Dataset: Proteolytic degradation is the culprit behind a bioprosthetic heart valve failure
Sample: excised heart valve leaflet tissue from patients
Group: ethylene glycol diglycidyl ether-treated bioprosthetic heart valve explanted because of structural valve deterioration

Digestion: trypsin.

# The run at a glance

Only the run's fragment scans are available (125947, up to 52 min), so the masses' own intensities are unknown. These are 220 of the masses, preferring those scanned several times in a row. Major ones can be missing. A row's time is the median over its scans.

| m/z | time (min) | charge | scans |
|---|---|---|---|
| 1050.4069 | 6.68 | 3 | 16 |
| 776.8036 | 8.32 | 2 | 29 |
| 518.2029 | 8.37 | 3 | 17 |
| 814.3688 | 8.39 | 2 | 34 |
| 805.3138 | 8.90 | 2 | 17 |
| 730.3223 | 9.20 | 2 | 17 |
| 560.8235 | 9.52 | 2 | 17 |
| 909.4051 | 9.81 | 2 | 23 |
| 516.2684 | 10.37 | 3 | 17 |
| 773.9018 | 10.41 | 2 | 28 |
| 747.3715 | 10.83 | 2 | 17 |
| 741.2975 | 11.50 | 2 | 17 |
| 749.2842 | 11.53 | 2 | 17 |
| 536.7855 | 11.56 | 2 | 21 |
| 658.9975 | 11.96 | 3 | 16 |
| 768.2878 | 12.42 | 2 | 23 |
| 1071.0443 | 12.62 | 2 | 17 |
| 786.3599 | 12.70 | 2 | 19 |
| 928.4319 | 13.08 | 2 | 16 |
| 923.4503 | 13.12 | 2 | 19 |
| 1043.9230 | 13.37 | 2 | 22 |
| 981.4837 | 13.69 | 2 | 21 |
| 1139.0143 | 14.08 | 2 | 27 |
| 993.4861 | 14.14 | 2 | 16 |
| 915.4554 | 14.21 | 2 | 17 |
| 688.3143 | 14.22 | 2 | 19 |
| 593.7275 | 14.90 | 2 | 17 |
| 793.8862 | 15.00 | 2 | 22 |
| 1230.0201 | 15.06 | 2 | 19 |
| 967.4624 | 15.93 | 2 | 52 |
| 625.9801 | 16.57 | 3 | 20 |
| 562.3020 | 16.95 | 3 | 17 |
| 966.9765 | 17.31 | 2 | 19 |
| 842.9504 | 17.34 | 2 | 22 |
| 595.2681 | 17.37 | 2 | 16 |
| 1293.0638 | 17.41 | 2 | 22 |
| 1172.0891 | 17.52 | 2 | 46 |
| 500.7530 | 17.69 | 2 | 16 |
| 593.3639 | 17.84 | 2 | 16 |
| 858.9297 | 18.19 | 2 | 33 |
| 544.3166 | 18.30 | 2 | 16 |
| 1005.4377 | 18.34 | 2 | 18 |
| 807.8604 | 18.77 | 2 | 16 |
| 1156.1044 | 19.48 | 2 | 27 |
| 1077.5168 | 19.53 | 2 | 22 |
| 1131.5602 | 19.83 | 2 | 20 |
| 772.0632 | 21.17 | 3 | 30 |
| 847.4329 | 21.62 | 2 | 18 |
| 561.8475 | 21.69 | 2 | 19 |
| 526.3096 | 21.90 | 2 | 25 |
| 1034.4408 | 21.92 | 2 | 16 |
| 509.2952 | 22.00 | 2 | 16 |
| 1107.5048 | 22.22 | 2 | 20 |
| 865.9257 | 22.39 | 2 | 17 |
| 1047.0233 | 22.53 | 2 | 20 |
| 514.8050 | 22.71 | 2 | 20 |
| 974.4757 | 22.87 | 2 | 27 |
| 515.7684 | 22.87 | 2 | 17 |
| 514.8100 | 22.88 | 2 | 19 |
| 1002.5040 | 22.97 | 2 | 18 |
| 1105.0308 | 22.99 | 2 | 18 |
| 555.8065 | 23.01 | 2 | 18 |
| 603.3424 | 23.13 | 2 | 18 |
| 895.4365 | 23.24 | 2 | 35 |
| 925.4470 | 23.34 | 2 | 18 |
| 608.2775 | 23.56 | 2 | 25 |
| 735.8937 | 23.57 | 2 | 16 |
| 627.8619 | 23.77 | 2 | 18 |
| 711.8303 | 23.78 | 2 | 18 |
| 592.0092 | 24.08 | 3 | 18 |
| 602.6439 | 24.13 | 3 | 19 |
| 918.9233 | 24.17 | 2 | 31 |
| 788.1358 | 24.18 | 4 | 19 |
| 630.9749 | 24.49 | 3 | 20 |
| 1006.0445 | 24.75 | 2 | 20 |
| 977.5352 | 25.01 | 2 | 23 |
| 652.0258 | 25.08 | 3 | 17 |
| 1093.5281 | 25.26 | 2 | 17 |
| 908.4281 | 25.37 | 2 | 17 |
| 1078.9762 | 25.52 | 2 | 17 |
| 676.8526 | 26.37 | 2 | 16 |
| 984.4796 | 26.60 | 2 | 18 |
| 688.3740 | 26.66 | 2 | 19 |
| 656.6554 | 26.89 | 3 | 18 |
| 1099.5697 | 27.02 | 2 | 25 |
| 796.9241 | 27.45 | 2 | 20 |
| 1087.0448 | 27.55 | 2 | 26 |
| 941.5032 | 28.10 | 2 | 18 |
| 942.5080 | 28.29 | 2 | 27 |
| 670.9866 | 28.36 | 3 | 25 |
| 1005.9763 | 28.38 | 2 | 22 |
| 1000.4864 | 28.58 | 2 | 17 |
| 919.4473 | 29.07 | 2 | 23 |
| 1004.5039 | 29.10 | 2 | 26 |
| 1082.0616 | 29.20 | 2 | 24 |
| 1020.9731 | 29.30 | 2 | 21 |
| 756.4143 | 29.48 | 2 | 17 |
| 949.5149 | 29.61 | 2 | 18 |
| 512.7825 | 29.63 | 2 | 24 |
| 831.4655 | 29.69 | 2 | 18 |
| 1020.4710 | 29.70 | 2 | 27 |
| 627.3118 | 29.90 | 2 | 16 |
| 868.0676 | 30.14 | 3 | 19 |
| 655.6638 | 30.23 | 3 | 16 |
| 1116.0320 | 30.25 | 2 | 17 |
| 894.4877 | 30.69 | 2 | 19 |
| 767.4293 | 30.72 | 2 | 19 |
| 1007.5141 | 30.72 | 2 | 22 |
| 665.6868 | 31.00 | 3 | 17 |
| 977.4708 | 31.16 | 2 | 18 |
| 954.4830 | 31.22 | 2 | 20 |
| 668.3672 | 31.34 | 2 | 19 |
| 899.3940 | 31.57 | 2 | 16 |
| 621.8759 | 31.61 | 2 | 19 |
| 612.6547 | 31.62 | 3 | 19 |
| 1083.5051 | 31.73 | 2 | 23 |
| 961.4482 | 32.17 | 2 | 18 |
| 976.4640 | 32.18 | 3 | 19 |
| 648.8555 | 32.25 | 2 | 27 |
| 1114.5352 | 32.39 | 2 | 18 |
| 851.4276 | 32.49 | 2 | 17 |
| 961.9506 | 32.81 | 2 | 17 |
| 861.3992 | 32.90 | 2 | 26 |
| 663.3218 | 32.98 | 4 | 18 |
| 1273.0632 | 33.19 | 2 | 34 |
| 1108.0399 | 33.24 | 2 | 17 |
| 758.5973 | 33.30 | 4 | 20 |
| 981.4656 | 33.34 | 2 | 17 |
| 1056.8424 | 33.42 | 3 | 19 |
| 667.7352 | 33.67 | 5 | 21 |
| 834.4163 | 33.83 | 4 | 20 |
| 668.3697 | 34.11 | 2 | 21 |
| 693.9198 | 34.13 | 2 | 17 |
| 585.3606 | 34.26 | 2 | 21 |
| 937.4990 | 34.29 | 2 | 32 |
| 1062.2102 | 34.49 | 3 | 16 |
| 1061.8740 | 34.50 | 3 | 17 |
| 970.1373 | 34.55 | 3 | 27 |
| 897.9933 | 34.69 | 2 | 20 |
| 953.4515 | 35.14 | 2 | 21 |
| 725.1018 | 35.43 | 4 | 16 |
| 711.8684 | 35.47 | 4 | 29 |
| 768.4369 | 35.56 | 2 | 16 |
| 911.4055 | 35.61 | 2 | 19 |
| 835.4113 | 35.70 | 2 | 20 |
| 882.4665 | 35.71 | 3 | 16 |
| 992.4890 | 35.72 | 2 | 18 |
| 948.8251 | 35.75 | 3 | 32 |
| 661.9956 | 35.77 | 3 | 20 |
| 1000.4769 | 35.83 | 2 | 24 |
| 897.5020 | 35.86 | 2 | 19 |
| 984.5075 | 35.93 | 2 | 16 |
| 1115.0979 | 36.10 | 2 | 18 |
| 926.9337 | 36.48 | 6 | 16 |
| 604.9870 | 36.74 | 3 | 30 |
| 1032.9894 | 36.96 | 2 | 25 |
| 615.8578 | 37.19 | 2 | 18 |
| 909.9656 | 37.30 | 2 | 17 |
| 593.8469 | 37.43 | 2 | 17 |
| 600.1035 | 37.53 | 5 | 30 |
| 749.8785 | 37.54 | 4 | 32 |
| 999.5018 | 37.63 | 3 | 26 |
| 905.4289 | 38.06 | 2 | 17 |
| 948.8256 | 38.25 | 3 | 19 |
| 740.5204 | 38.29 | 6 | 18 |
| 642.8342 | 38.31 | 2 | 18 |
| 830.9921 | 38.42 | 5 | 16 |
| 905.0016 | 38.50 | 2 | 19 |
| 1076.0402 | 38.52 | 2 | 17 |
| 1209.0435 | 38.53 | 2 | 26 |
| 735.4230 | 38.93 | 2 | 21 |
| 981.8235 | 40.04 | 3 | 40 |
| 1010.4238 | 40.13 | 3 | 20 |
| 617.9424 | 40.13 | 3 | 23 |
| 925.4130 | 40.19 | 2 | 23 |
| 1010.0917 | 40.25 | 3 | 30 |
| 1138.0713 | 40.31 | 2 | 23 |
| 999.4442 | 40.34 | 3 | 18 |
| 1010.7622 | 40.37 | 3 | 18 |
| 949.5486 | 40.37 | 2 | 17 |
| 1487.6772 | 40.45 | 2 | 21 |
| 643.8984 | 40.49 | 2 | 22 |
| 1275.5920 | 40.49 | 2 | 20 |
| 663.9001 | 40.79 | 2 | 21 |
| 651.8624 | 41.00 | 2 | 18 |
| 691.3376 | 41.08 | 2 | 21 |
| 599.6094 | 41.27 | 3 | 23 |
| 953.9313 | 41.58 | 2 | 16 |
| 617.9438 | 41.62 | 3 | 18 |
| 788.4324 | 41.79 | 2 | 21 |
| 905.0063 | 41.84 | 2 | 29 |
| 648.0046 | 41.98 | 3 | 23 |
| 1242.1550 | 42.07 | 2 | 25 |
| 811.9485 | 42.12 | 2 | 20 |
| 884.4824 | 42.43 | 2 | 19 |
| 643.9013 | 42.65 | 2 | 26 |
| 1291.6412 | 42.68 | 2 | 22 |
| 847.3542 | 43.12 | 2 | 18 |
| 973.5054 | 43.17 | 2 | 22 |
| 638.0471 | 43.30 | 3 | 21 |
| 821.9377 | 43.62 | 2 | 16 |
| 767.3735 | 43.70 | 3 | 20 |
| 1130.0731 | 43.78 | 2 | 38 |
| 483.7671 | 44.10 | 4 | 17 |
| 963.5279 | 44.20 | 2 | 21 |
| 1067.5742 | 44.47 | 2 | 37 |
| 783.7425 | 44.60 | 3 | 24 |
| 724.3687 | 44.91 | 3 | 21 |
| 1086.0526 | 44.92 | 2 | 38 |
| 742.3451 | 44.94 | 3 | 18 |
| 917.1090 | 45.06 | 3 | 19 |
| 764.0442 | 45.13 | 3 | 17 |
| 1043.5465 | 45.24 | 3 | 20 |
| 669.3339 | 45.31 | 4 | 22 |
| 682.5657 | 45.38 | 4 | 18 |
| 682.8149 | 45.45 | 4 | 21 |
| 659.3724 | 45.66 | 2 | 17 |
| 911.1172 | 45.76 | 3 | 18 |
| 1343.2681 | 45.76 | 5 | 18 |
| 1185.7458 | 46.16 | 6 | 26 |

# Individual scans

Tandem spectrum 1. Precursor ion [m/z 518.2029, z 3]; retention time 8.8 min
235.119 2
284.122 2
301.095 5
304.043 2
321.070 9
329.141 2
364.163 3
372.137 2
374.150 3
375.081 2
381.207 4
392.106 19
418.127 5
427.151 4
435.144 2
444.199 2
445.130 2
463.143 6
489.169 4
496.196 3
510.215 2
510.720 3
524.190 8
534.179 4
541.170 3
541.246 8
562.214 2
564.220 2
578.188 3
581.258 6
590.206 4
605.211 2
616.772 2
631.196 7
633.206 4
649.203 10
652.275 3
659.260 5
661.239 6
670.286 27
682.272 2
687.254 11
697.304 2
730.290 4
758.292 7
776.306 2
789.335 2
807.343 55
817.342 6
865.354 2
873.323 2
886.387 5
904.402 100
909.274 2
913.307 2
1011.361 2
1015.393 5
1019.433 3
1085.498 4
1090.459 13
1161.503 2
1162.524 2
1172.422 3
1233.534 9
Labelled peaks: {"381.207": "y3+ +YAK", "541.246": "y4+ +C[Carbamidomethyl]", "670.286": "y5+ +E", "807.343": "y6+ +H", "904.402": "y7+ +P", "1019.433": "y8+ +D", "510.215": "y8++", "1090.459": "y9+ +A", "1161.503": "y10+ +A", "581.258": "y10++", "616.772": "y11++ +A", "321.070": "b2+ +C[Carbamidomethyl]C[Carbamidomethyl]", "392.106": "b3+ +A", "463.143": "b4+ +A", "534.179": "b5+ +A", "649.203": "b6+ +D", "652.275": "y5-H2O+", "789.335": "y6-H2O+", "886.387": "y7-H2O+", "445.130": "b4-H2O+", "631.196": "b6-H2O+", "235.119": "internal PH", "284.122": "internal ADP", "364.163": "internal PHE", "374.150": "internal C[Carbamidomethyl]AAA", "524.190": "internal PHEC[Carbamidomethyl]", "590.206": "internal HEC[Carbamidomethyl]Y", "687.254": "internal PHEC[Carbamidomethyl]Y", "758.292": "internal PHEC[Carbamidomethyl]YA"}
Sequence: C[Carbamidomethyl]C[Carbamidomethyl]AAADPHEC[Carbamidomethyl]YAK
Confidence: 0.99
Alternatives: n/a

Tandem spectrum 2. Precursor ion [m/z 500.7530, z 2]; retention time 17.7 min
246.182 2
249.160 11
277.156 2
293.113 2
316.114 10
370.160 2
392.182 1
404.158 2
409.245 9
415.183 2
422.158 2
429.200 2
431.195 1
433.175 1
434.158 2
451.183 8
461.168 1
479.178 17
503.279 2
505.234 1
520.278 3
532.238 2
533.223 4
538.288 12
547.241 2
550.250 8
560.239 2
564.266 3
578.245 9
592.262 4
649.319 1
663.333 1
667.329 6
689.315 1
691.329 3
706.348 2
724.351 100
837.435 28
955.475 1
Labelled peaks: {"246.182": "y2+ +VK", "409.245": "y3+ +Y", "538.288": "y4+ +E", "667.329": "y5+ +E", "724.351": "y6+ +G", "837.435": "y7+ +L", "277.156": "b2+ +YL", "592.262": "b5+ +GEE", "520.278": "y4-H2O+", "649.319": "y5-H2O+", "706.348": "y6-H2O+", "249.160": "a2+", "564.266": "a5+", "293.113": "internal EY", "316.114": "internal GEE", "392.182": "internal EYV", "422.158": "internal EEY", "429.200": "internal LGEE", "479.178": "internal GEEY"}
Sequence: YLGEEYVK
Confidence: 0.99
Alternatives: n/a

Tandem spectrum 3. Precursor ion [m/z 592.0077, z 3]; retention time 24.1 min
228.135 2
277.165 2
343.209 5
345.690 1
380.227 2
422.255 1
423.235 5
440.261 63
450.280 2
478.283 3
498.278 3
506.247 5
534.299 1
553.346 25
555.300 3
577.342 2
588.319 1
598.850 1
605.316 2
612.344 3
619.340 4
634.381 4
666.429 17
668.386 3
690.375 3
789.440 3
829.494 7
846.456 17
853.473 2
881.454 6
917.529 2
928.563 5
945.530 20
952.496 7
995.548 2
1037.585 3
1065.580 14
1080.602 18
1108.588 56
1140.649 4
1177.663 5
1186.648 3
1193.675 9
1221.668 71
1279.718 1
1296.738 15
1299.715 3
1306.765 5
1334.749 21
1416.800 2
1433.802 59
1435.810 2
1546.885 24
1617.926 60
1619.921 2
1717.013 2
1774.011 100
Labelled peaks: {"343.209": "y3+ +PAR", "440.261": "y4+ +P", "553.346": "y5+ +L", "666.429": "y6+ +L", "829.494": "y7+ +Y", "928.563": "y8+ +V", "1140.649": "y10+ +PD", "1296.738": "y11+ +R", "1433.802": "y12+ +H", "1546.885": "y13+ +L", "1617.926": "y14+ +A", "1717.013": "y15+ +V", "228.135": "b3+ +GVA", "478.283": "b5+ +LH", "634.381": "b6+ +R", "846.456": "b8+ +PD", "945.530": "b9+ +V", "1108.588": "b10+ +Y", "1221.668": "b11+ +L", "1334.749": "b12+ +L", "423.235": "y4-NH3+", "1279.718": "y11-NH3+", "450.280": "a5+", "917.529": "a9+", "1080.602": "a10+", "1193.675": "a11+", "1306.765": "a12+", "1774.011": "precursor+", "506.247": "internal HRPD"}
Sequence: GVALHRPDVYLLPPAR
Confidence: 0.99
Alternatives: n/a

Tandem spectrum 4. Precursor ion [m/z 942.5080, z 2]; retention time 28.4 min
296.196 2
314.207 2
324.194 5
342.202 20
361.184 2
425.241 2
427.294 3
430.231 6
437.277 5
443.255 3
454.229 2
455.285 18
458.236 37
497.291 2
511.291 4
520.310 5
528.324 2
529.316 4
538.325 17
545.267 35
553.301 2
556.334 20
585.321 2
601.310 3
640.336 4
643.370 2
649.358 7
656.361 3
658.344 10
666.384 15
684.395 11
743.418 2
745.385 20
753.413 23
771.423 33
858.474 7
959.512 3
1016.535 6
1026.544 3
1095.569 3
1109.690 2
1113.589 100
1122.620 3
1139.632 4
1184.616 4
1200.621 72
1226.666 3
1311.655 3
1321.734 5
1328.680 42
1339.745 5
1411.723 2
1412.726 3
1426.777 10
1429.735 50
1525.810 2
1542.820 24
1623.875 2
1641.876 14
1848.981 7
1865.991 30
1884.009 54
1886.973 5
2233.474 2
Labelled peaks: {"361.184": "y3+ +GER", "458.236": "y4+ +P", "545.267": "y5+ +S", "658.344": "y6+ +L", "745.385": "y7+ +S", "858.474": "y8+ +L", "959.512": "y9+ +T", "1016.535": "y10+ +G", "1113.589": "y11+ +P", "1200.621": "y12+ +S", "1328.680": "y13+ +Q", "1429.735": "y14+ +T", "1542.820": "y15+ +L", "1641.876": "y16+ +V", "342.202": "b3+ +EIV", "455.285": "b4+ +L", "556.334": "b5+ +T", "684.395": "b6+ +Q", "771.423": "b7+ +S", "1026.544": "b10+ +PGT", "1139.632": "b11+ +L", "1226.666": "b12+ +S", "1339.745": "b13+ +L", "1426.777": "b14+ +S", "640.336": "y6-H2O+", "1095.569": "y11-H2O+", "1311.655": "y13-NH3+", "1411.723": "y14-H2O+", "1623.875": "y16-H2O+", "324.194": "b3-H2O+", "437.277": "b4-H2O+", "538.325": "b5-H2O+", "666.384": "b6-H2O+", "753.413": "b7-H2O+", "1321.734": "b13-H2O+", "314.207": "a3+", "427.294": "a4+", "1884.009": "precursor+", "430.231": "internal LTQS", "1412.726": "y14-H2O+ iso1"}
Sequence: EIVLTQSPGTLSLSPGER
Confidence: 0.99
Alternatives: n/a

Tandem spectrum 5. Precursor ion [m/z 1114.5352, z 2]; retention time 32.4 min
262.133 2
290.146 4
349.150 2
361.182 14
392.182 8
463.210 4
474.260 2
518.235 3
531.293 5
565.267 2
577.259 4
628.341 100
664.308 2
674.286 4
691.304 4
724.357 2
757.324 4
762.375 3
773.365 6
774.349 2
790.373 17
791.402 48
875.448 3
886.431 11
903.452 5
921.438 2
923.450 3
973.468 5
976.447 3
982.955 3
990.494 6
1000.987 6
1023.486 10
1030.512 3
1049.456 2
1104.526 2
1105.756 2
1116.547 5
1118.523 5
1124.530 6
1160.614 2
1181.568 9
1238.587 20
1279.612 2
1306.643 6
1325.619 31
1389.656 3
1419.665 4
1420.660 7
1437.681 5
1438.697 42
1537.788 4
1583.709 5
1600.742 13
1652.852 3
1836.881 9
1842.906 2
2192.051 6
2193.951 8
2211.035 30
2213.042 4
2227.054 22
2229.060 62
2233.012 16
Labelled peaks: {"290.146": "y2+ +DR", "361.182": "y3+ +A", "474.260": "y4+ +I", "531.293": "y5+ +G", "628.341": "y6+ +P", "791.402": "y7+ +Y", "1023.486": "y9+ +TM", "1124.530": "y10+ +T", "1181.568": "y11+ +G", "1238.587": "y12+ +G", "1325.619": "y13+ +S", "1438.697": "y14+ +L", "1537.788": "y15+ +V", "1836.881": "y18+ +ANN", "392.182": "b3+ +DLY", "463.210": "b4+ +A", "577.259": "b5+ +N", "691.304": "b6+ +N", "790.373": "b7+ +V", "903.452": "b8+ +L", "990.494": "b9+ +S", "1104.526": "b11+ +GG", "1306.643": "b13+ +TT", "1437.681": "b14+ +M", "1600.742": "b15+ +Y", "674.286": "b6-NH3+", "886.431": "b8-NH3+", "973.468": "b9-NH3+", "1419.665": "b14-H2O+", "1420.660": "b14-NH3+", "1583.709": "b15-NH3+", "762.375": "a7+", "349.150": "internal YAN"}
Sequence: DLYANNVLSGGTTMYPGIADR
Confidence: 0.99
Alternatives: n/a

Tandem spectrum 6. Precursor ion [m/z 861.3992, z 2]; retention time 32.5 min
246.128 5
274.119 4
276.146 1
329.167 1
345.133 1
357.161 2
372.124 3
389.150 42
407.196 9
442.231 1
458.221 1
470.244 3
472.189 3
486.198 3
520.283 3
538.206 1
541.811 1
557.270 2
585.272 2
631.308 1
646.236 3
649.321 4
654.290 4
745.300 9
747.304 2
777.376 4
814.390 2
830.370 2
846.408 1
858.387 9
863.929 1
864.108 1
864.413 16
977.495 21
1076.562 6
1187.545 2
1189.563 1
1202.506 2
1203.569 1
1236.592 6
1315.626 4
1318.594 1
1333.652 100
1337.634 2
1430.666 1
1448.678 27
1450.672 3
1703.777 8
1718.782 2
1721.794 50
Labelled peaks: {"407.196": "y3+ +MEK", "520.283": "y4+ +I", "649.321": "y5+ +E", "777.376": "y6+ +Q", "864.413": "y7+ +S", "977.495": "y8+ +I", "1076.562": "y9+ +V", "1236.592": "y10+ +C[Carbamidomethyl]", "1333.652": "y11+ +P", "1448.678": "y12+ +D", "274.119": "b2+ +C[Carbamidomethyl]L", "389.150": "b3+ +D", "486.198": "b4+ +P", "646.236": "b5+ +C[Carbamidomethyl]", "745.300": "b6+ +V", "858.387": "b7+ +I", "1202.506": "b10+ +SQE", "1315.626": "b11+ +I", "631.308": "y5-H2O+", "846.408": "y7-H2O+", "1430.666": "y12-H2O+", "246.128": "a2+", "1721.794": "precursor+", "357.161": "internal PC[Carbamidomethyl]V", "458.221": "internal ISQE", "470.244": "internal PC[Carbamidomethyl]VI", "472.189": "internal DPC[Carbamidomethyl]V"}
Sequence: C[Carbamidomethyl]LDPC[Carbamidomethyl]VISQEIMEK
Confidence: 0.99
Alternatives: n/a

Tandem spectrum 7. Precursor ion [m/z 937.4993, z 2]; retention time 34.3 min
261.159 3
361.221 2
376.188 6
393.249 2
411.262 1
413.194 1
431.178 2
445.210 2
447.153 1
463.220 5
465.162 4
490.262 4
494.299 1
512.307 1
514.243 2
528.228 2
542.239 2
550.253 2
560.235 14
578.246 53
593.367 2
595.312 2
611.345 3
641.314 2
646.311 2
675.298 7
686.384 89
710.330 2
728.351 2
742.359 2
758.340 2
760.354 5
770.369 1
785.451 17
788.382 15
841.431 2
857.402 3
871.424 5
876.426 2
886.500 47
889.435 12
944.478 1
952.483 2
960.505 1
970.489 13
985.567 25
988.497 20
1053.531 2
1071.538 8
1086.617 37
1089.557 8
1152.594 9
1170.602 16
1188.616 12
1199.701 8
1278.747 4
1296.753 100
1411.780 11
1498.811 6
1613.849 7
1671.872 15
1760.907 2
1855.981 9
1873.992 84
Labelled peaks: {"361.221": "y3+ +VSR", "490.262": "y4+ +E", "686.384": "y6+ +PV", "785.451": "y7+ +V", "886.500": "y8+ +T", "985.567": "y9+ +V", "1086.617": "y10+ +T", "1199.701": "y11+ +I", "1296.753": "y12+ +P", "1411.780": "y13+ +D", "1498.811": "y14+ +S", "1613.849": "y15+ +D", "1760.907": "y16+ +F", "261.159": "b2+ +LF", "376.188": "b3+ +D", "463.220": "b4+ +S", "578.246": "b5+ +D", "675.298": "b6+ +P", "788.382": "b7+ +I", "889.435": "b8+ +T", "988.497": "b9+ +V", "1089.557": "b10+ +T", "1188.616": "b11+ +V", "1278.747": "y12-H2O+", "445.210": "b4-H2O+", "560.235": "b5-H2O+", "770.369": "b7-H2O+", "871.424": "b8-H2O+", "970.489": "b9-H2O+", "1071.538": "b10-H2O+", "1170.602": "b11-H2O+", "550.253": "a5+", "960.505": "a9+", "1873.992": "precursor+", "411.262": "internal PITV", "465.162": "internal FDSD", "512.307": "internal PITVT"}
Sequence: LFDSDPITVTVPVEVSR
Confidence: 0.99
Alternatives: n/a

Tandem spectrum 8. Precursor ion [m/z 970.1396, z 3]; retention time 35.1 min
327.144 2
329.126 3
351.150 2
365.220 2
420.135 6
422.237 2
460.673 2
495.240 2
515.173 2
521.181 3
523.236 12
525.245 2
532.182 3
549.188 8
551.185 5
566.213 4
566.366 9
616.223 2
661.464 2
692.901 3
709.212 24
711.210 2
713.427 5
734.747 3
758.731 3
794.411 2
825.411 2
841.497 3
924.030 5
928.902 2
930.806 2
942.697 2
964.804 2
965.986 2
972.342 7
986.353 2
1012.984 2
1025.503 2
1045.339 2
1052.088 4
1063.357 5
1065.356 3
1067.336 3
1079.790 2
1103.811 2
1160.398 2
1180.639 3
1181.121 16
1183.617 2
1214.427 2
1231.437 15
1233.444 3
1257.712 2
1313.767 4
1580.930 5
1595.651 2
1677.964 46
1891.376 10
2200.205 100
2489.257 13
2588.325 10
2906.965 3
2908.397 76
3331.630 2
Labelled peaks: {"566.366": "y5+", "713.427": "y6+ +F", "1313.767": "y12+", "692.901": "y13++ +A", "1580.930": "y15+ +PV", "1677.964": "y16+ +P", "1052.088": "y20++", "2200.205": "y21+ +P", "1180.639": "y22++ +C[Carbamidomethyl]", "2489.257": "y23+ +E", "2588.325": "y24+ +V", "420.135": "b3+ +C[Carbamidomethyl]C[Carbamidomethyl]V", "549.188": "b4+ +E", "709.212": "b5+ +C[Carbamidomethyl]", "1063.357": "b8+ +PPC[Carbamidomethyl]", "1160.398": "b9+ +P", "1231.437": "b10+ +A", "1595.651": "b14+", "1045.339": "b8-H2O+", "2908.397": "precursor+", "329.126": "internal C[Carbamidomethyl]PA", "365.220": "internal APPV", "422.237": "internal PPVAG", "515.173": "internal C[Carbamidomethyl]PPC[Carbamidomethyl]", "523.236": "internal PPC[Carbamidomethyl]PA"}
Sequence: C[Carbamidomethyl]C[Carbamidomethyl]VEC[Carbamidomethyl]PPC[Carbamidomethyl]PAPPVAGPSVFLFPPKPK
Confidence: 0.99
Alternatives: n/a

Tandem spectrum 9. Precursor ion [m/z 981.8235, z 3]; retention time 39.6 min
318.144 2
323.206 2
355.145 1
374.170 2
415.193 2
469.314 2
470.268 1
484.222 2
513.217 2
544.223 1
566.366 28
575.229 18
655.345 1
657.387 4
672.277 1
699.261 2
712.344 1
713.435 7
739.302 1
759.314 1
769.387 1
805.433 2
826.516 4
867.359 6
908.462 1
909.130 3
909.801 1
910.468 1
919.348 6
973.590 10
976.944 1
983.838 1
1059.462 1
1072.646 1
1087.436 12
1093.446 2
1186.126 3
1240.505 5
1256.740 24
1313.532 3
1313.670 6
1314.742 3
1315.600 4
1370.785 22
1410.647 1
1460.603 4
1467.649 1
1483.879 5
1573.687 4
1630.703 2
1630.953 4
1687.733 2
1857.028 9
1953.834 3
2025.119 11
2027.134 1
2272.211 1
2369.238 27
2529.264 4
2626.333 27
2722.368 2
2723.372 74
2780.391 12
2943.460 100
Labelled peaks: {"469.314": "y4+", "566.366": "y5+ +P", "713.435": "y6+ +F", "826.516": "y7+ +L", "973.590": "y8+ +F", "1072.646": "y9+ +V", "1256.740": "y11+ +PS", "657.387": "y12++ +G", "1370.785": "y13+ +G", "1483.879": "y14+ +L", "1630.953": "y15+ +F", "1857.028": "y17+ +PE", "2025.119": "y19+ +PA", "2272.211": "y21+ +SC[Carbamidomethyl]", "2369.238": "y22+ +P", "2529.264": "y23+ +C[Carbamidomethyl]", "2626.333": "y24+ +P", "1313.670": "y24++", "2723.372": "y25+ +P", "908.462": "y25+++", "2780.391": "y26+ +G", "318.144": "b3+ +YGP", "415.193": "b4+ +P", "575.229": "b5+ +C[Carbamidomethyl]", "672.277": "b6+ +P", "759.314": "b7+ +S", "919.348": "b8+ +C[Carbamidomethyl]", "1087.436": "b10+ +PA", "1313.532": "b12+ +PE", "1460.603": "b13+ +F", "1573.687": "b14+ +L", "1630.703": "b15+ +G", "1687.733": "b16+ +G", "2943.460": "precursor+", "323.206": "internal PPK", "355.145": "internal PPC[Carbamidomethyl]", "374.170": "internal PEF", "513.217": "internal PSC[Carbamidomethyl]PA", "655.345": "internal PAPEFL", "699.261": "internal PPC[Carbamidomethyl]PSC[Carbamidomethyl]"}
Sequence: YGPPC[Carbamidomethyl]PSC[Carbamidomethyl]PAPEFLGGPSVFLFPPKPK
Confidence: 0.99
Alternatives: n/a

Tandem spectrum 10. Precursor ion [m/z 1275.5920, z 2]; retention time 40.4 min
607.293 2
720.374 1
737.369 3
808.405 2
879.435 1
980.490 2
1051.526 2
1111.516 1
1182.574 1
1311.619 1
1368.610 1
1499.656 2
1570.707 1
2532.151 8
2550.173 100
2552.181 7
Labelled peaks: {"737.369": "y7+", "808.405": "y8+ +A", "879.435": "y9+ +A", "980.490": "y10+ +T", "1051.526": "y11+ +A", "1182.574": "y12+ +M", "1311.619": "y13+ +E", "607.293": "b5+", "720.374": "b6+ +L", "1111.516": "b9+ +DFE", "1368.610": "b11+ +QE", "1499.656": "b12+ +M", "1570.707": "b13+ +A", "2550.173": "precursor+"}
Sequence: LC[Carbamidomethyl]YVALDFEQEMATAASSSSLEK
Confidence: 0.90
Alternatives: n/a

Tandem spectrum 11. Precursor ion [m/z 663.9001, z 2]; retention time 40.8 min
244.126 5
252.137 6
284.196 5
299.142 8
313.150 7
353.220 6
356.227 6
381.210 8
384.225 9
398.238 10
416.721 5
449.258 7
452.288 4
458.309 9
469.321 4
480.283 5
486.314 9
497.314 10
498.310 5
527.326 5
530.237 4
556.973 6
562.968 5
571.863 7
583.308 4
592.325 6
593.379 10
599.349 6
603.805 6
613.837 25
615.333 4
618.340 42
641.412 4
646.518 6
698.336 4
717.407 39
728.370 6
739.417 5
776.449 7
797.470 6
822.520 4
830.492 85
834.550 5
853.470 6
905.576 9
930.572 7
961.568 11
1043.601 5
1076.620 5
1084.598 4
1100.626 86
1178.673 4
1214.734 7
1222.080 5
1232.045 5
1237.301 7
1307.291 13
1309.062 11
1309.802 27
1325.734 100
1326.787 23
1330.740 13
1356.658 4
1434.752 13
Labelled peaks: {"458.309": "y4+", "618.340": "y5+ +C[Carbamidomethyl]", "717.407": "y6+ +V", "830.492": "y7+ +L", "1043.601": "y9+ +NV", "1100.626": "y10+ +G", "284.196": "b3+ +LLG", "398.238": "b4+ +N", "381.210": "b4-NH3+", "480.283": "b5-NH3+", "1326.787": "precursor+", "384.225": "internal LGNV"}
Sequence: LLGNVLVC[Carbamidomethyl]VLAR
Confidence: 0.99
Alternatives: n/a

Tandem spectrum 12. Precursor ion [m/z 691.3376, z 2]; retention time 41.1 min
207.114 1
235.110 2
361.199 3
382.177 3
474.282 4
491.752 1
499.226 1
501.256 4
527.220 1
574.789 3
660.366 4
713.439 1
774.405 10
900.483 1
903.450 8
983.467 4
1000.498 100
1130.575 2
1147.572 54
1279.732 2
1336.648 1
Labelled peaks: {"361.199": "y2+ +WR", "474.282": "y3+ +L", "660.366": "y4+ +W", "774.405": "y5+ +N", "903.450": "y6+ +E", "1000.498": "y7+ +P", "1147.572": "y8+ +F", "235.110": "b2+ +SF", "382.177": "b3+ +F", "983.467": "y7-NH3+", "491.752": "y7-H2O++", "207.114": "a2+"}
Sequence: SFFPENWLWR
Confidence: 0.99
Alternatives: n/a

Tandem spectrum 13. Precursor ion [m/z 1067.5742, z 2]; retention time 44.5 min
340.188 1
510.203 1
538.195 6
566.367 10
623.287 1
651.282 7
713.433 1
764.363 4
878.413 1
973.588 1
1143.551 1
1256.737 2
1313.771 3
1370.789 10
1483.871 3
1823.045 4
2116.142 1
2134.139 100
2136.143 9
Labelled peaks: {"566.367": "y5+", "713.433": "y6+ +F", "973.588": "y8+ +FL", "1256.737": "y11+ +PSV", "1313.771": "y12+ +G", "1370.789": "y13+ +G", "1483.871": "y14+ +L", "1823.045": "y17+ +PEL", "538.195": "b5+", "651.282": "b6+ +L", "764.363": "b7+ +L", "878.413": "b9+ +GG", "1143.551": "b12-H2O+", "510.203": "a5+", "623.287": "a6+", "2134.139": "precursor+", "340.188": "internal PEL"}
Sequence: C[Pyro-carbamidomethyl]PAPELLGGPSVFLFPPKPK
Confidence: 0.40
Alternatives: something else (0.60)

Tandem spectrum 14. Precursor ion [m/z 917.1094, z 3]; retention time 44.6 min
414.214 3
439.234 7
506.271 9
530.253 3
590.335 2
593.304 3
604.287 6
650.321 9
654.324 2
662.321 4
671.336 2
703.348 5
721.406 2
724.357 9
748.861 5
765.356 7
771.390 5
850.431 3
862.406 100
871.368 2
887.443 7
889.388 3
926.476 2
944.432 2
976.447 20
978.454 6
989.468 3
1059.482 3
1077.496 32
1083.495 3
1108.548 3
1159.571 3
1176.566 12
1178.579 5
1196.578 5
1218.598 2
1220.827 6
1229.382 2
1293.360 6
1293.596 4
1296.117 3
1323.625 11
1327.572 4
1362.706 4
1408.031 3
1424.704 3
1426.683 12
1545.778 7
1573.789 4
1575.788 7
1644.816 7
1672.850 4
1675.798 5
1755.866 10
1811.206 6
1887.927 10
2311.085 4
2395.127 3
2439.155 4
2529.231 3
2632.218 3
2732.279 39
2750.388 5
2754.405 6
Labelled peaks: {"506.271": "y4+", "650.321": "y6+ +GS", "765.356": "y7+ +D", "862.406": "y8+ +P", "976.447": "y9+ +N", "1077.496": "y10+ +T", "1176.566": "y11+ +V", "1323.625": "y12+ +F", "662.321": "y12++", "2311.085": "y21+", "2439.155": "y22+ +K", "439.234": "b3+ +YFK", "593.304": "b5+ +PG", "724.357": "b6+ +M", "1083.495": "b9+ +PFD", "1196.578": "b10+ +L", "1426.683": "b12+ +MV", "1672.850": "b14+ +FV", "887.443": "b15++ +T", "1887.927": "b16+ +N", "1059.482": "y10-H2O+", "530.253": "y10-H2O++", "703.348": "y13-NH3++", "1178.579": "b10-H2O+", "1755.866": "b15-H2O+", "2395.127": "b22-NH3+", "414.214": "internal KPGM"}
Sequence: YFKPGMPFDLMVFVTNPDGSPAYR
Confidence: 0.99
Alternatives: n/a

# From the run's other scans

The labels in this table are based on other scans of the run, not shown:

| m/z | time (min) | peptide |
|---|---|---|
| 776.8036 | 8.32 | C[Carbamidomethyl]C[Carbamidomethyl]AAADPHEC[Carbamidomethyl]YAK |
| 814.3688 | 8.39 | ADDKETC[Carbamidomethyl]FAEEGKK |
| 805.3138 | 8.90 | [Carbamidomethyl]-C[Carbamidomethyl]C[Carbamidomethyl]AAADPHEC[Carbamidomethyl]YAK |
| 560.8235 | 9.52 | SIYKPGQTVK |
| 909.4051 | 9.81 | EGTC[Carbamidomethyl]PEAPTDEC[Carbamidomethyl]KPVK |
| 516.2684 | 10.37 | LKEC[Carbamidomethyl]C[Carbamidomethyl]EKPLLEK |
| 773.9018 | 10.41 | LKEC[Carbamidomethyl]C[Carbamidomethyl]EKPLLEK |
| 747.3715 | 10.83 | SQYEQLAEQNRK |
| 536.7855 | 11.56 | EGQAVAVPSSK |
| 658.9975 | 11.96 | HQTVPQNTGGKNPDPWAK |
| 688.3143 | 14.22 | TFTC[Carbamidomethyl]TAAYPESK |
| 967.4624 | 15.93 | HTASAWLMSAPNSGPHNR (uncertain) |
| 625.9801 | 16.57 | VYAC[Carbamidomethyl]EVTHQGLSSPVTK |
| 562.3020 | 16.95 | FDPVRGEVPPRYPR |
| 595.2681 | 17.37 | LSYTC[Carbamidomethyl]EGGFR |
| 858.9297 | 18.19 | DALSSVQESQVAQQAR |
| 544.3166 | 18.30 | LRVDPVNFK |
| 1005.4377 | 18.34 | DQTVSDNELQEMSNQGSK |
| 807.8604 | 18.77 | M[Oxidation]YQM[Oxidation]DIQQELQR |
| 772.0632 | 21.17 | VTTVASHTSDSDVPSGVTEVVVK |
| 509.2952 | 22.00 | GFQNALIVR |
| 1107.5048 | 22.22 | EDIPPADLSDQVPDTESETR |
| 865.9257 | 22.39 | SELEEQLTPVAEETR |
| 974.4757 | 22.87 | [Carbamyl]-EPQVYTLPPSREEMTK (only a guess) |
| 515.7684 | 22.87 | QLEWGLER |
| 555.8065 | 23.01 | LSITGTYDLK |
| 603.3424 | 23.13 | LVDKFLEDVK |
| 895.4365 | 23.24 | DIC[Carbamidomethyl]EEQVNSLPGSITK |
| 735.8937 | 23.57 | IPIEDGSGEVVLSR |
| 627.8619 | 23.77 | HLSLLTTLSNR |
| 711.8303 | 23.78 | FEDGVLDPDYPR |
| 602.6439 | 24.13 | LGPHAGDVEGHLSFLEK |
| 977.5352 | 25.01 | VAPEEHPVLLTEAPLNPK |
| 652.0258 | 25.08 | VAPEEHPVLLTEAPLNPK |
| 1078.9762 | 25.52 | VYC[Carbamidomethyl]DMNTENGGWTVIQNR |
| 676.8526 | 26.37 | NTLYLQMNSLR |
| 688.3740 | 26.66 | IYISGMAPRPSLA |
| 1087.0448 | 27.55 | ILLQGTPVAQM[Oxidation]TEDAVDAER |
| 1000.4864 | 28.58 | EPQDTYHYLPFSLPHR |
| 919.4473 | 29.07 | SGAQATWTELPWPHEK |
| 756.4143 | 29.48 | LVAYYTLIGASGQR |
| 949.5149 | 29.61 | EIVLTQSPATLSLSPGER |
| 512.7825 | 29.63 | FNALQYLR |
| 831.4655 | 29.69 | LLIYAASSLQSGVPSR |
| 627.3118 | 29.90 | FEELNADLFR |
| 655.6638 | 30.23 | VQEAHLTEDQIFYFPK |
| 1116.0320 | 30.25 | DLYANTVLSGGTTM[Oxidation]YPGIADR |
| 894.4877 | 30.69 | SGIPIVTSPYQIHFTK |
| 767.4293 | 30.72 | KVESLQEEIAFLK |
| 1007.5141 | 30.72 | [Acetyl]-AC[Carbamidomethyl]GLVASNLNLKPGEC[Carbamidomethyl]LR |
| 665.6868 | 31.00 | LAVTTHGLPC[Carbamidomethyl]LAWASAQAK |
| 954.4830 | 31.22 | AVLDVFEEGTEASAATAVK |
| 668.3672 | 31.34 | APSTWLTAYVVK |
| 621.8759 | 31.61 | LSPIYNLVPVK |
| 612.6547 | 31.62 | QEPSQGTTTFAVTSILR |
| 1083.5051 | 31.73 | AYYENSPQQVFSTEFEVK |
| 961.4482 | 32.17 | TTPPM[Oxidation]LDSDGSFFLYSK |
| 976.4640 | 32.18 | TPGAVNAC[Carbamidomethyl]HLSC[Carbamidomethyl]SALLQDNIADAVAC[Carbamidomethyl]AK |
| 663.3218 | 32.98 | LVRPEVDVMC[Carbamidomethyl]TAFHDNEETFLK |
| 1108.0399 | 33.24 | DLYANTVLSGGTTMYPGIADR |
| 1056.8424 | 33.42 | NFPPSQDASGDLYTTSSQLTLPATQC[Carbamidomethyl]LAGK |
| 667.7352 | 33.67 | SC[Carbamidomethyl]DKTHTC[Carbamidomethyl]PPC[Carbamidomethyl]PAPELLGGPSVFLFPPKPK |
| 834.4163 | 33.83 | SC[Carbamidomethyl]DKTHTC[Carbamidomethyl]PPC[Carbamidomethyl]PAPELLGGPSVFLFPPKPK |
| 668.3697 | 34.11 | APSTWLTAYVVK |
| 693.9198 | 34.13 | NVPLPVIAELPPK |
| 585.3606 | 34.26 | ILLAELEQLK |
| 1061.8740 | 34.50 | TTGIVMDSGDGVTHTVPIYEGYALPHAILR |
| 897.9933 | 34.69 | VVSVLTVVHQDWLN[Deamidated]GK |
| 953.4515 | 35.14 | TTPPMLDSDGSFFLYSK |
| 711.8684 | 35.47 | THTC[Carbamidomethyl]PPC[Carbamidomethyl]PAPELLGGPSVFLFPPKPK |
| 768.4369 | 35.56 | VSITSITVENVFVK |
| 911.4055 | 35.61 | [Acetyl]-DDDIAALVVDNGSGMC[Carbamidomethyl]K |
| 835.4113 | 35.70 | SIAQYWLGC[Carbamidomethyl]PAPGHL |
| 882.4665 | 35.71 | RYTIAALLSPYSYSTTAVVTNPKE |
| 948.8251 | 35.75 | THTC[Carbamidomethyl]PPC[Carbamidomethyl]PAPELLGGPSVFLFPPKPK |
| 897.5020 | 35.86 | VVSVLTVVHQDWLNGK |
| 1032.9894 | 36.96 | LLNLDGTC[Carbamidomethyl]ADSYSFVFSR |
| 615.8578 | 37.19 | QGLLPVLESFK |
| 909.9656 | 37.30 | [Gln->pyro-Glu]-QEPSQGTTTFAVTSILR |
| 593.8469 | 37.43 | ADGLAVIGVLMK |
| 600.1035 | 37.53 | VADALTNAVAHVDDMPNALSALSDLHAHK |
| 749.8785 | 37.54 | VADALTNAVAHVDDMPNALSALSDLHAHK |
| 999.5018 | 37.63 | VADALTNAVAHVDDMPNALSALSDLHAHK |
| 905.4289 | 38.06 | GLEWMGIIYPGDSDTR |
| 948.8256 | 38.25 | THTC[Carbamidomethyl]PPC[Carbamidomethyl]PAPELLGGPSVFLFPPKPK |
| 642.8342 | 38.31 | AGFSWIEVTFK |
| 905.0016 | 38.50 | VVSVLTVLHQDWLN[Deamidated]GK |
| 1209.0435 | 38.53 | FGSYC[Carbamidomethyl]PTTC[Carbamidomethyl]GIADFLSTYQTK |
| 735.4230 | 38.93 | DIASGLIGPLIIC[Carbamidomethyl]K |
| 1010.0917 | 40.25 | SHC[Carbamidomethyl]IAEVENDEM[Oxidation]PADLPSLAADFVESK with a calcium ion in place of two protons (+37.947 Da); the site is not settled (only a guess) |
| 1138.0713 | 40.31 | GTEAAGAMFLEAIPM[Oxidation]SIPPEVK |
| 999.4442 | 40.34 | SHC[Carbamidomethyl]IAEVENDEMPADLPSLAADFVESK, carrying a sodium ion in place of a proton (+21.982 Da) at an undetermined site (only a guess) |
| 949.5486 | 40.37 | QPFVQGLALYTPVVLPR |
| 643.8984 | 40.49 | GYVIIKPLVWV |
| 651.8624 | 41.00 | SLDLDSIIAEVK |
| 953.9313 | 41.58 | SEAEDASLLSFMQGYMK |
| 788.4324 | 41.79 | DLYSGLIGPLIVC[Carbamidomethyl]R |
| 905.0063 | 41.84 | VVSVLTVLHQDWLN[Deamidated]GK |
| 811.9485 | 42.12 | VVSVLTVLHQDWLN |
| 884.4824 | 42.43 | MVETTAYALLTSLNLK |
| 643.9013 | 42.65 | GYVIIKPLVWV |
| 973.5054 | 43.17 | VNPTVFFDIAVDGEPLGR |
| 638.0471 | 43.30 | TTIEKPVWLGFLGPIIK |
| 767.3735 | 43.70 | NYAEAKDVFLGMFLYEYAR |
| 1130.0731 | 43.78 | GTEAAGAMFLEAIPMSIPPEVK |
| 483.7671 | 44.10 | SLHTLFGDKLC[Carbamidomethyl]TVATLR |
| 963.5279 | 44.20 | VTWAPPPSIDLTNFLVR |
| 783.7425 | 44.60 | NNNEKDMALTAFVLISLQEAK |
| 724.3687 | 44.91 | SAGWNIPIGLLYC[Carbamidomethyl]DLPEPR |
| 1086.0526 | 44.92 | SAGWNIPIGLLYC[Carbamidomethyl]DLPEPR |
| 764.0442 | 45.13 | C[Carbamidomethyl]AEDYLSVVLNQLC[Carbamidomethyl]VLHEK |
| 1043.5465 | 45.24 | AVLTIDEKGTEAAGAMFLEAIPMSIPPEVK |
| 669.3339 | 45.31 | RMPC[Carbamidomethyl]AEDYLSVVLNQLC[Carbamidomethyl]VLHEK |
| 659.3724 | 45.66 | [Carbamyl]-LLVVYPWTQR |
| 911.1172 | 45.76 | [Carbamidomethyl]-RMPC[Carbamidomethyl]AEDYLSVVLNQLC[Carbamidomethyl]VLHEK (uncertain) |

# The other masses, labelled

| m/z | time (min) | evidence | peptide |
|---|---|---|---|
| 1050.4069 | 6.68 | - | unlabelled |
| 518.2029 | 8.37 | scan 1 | C[Carbamidomethyl]C[Carbamidomethyl]AAADPHEC[Carbamidomethyl]YAK |
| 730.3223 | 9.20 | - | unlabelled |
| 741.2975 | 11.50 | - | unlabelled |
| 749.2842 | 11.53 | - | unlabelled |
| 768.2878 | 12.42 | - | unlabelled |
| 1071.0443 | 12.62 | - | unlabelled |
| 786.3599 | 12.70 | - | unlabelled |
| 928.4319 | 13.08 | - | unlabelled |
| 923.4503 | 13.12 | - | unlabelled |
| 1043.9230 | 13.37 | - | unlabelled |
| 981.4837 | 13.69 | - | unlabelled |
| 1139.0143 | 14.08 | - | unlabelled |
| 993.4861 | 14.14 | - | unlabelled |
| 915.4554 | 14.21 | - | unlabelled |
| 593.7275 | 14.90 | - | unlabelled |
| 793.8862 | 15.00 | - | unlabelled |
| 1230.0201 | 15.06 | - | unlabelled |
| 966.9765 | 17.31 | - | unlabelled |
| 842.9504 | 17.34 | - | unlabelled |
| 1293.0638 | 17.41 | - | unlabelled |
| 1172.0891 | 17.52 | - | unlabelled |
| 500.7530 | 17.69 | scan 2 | YLGEEYVK |
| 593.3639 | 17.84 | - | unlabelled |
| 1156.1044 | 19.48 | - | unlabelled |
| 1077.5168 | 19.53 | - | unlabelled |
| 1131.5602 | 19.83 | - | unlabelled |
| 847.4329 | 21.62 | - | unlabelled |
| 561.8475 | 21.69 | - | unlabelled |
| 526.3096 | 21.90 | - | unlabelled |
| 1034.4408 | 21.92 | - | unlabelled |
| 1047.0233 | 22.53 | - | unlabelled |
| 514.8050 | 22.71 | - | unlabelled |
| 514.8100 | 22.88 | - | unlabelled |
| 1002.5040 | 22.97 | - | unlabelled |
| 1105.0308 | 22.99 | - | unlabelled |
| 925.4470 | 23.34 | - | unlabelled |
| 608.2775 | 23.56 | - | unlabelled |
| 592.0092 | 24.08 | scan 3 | GVALHRPDVYLLPPAR |
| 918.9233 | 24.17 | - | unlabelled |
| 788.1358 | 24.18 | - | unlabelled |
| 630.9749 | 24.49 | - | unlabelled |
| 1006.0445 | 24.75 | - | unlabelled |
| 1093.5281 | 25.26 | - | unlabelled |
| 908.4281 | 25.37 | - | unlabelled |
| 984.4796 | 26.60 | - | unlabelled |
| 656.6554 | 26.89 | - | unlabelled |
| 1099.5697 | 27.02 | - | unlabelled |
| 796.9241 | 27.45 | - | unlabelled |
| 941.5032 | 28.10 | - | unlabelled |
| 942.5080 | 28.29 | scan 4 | EIVLTQSPGTLSLSPGER |
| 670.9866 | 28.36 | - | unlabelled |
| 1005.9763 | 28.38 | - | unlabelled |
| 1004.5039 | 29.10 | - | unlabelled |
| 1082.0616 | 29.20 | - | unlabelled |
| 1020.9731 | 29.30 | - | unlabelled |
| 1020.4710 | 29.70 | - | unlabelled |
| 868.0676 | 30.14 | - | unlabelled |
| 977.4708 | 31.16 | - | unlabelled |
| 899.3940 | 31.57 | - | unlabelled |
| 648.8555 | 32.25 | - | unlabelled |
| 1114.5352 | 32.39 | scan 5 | DLYANNVLSGGTTMYPGIADR |
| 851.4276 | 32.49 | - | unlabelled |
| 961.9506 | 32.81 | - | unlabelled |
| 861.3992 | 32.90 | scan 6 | C[Carbamidomethyl]LDPC[Carbamidomethyl]VISQEIMEK |
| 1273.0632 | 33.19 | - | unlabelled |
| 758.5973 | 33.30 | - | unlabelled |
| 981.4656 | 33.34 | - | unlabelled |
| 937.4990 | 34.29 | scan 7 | LFDSDPITVTVPVEVSR |
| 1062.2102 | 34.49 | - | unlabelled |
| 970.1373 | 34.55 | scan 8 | C[Carbamidomethyl]C[Carbamidomethyl]VEC[Carbamidomethyl]PPC[Carbamidomethyl]PAPPVAGPSVFLFPPKPK |
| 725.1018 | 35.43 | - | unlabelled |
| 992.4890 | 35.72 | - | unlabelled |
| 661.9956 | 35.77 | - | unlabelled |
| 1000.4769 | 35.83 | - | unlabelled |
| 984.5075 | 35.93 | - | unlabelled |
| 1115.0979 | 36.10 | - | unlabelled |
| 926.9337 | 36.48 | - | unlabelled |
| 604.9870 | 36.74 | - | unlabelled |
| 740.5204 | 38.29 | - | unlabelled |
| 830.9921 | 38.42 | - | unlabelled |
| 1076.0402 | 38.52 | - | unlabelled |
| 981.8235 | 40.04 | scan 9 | YGPPC[Carbamidomethyl]PSC[Carbamidomethyl]PAPEFLGGPSVFLFPPKPK |
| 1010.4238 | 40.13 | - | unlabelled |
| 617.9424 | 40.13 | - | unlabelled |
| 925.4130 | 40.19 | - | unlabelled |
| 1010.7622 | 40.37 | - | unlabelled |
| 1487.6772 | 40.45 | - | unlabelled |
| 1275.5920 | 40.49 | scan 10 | LC[Carbamidomethyl]YVALDFEQEMATAASSSSLEK |
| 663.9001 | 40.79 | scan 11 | LLGNVLVC[Carbamidomethyl]VLAR |
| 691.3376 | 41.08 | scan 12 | SFFPENWLWR |
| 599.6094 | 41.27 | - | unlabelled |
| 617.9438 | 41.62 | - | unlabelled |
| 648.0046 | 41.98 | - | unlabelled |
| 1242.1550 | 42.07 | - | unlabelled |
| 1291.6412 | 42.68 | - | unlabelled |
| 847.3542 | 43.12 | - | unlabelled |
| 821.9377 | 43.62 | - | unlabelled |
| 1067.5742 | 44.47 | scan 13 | C[Pyro-carbamidomethyl]PAPELLGGPSVFLFPPKPK (only a guess) |
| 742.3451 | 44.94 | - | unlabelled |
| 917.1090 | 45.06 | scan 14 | YFKPGMPFDLMVFVTNPDGSPAYR |
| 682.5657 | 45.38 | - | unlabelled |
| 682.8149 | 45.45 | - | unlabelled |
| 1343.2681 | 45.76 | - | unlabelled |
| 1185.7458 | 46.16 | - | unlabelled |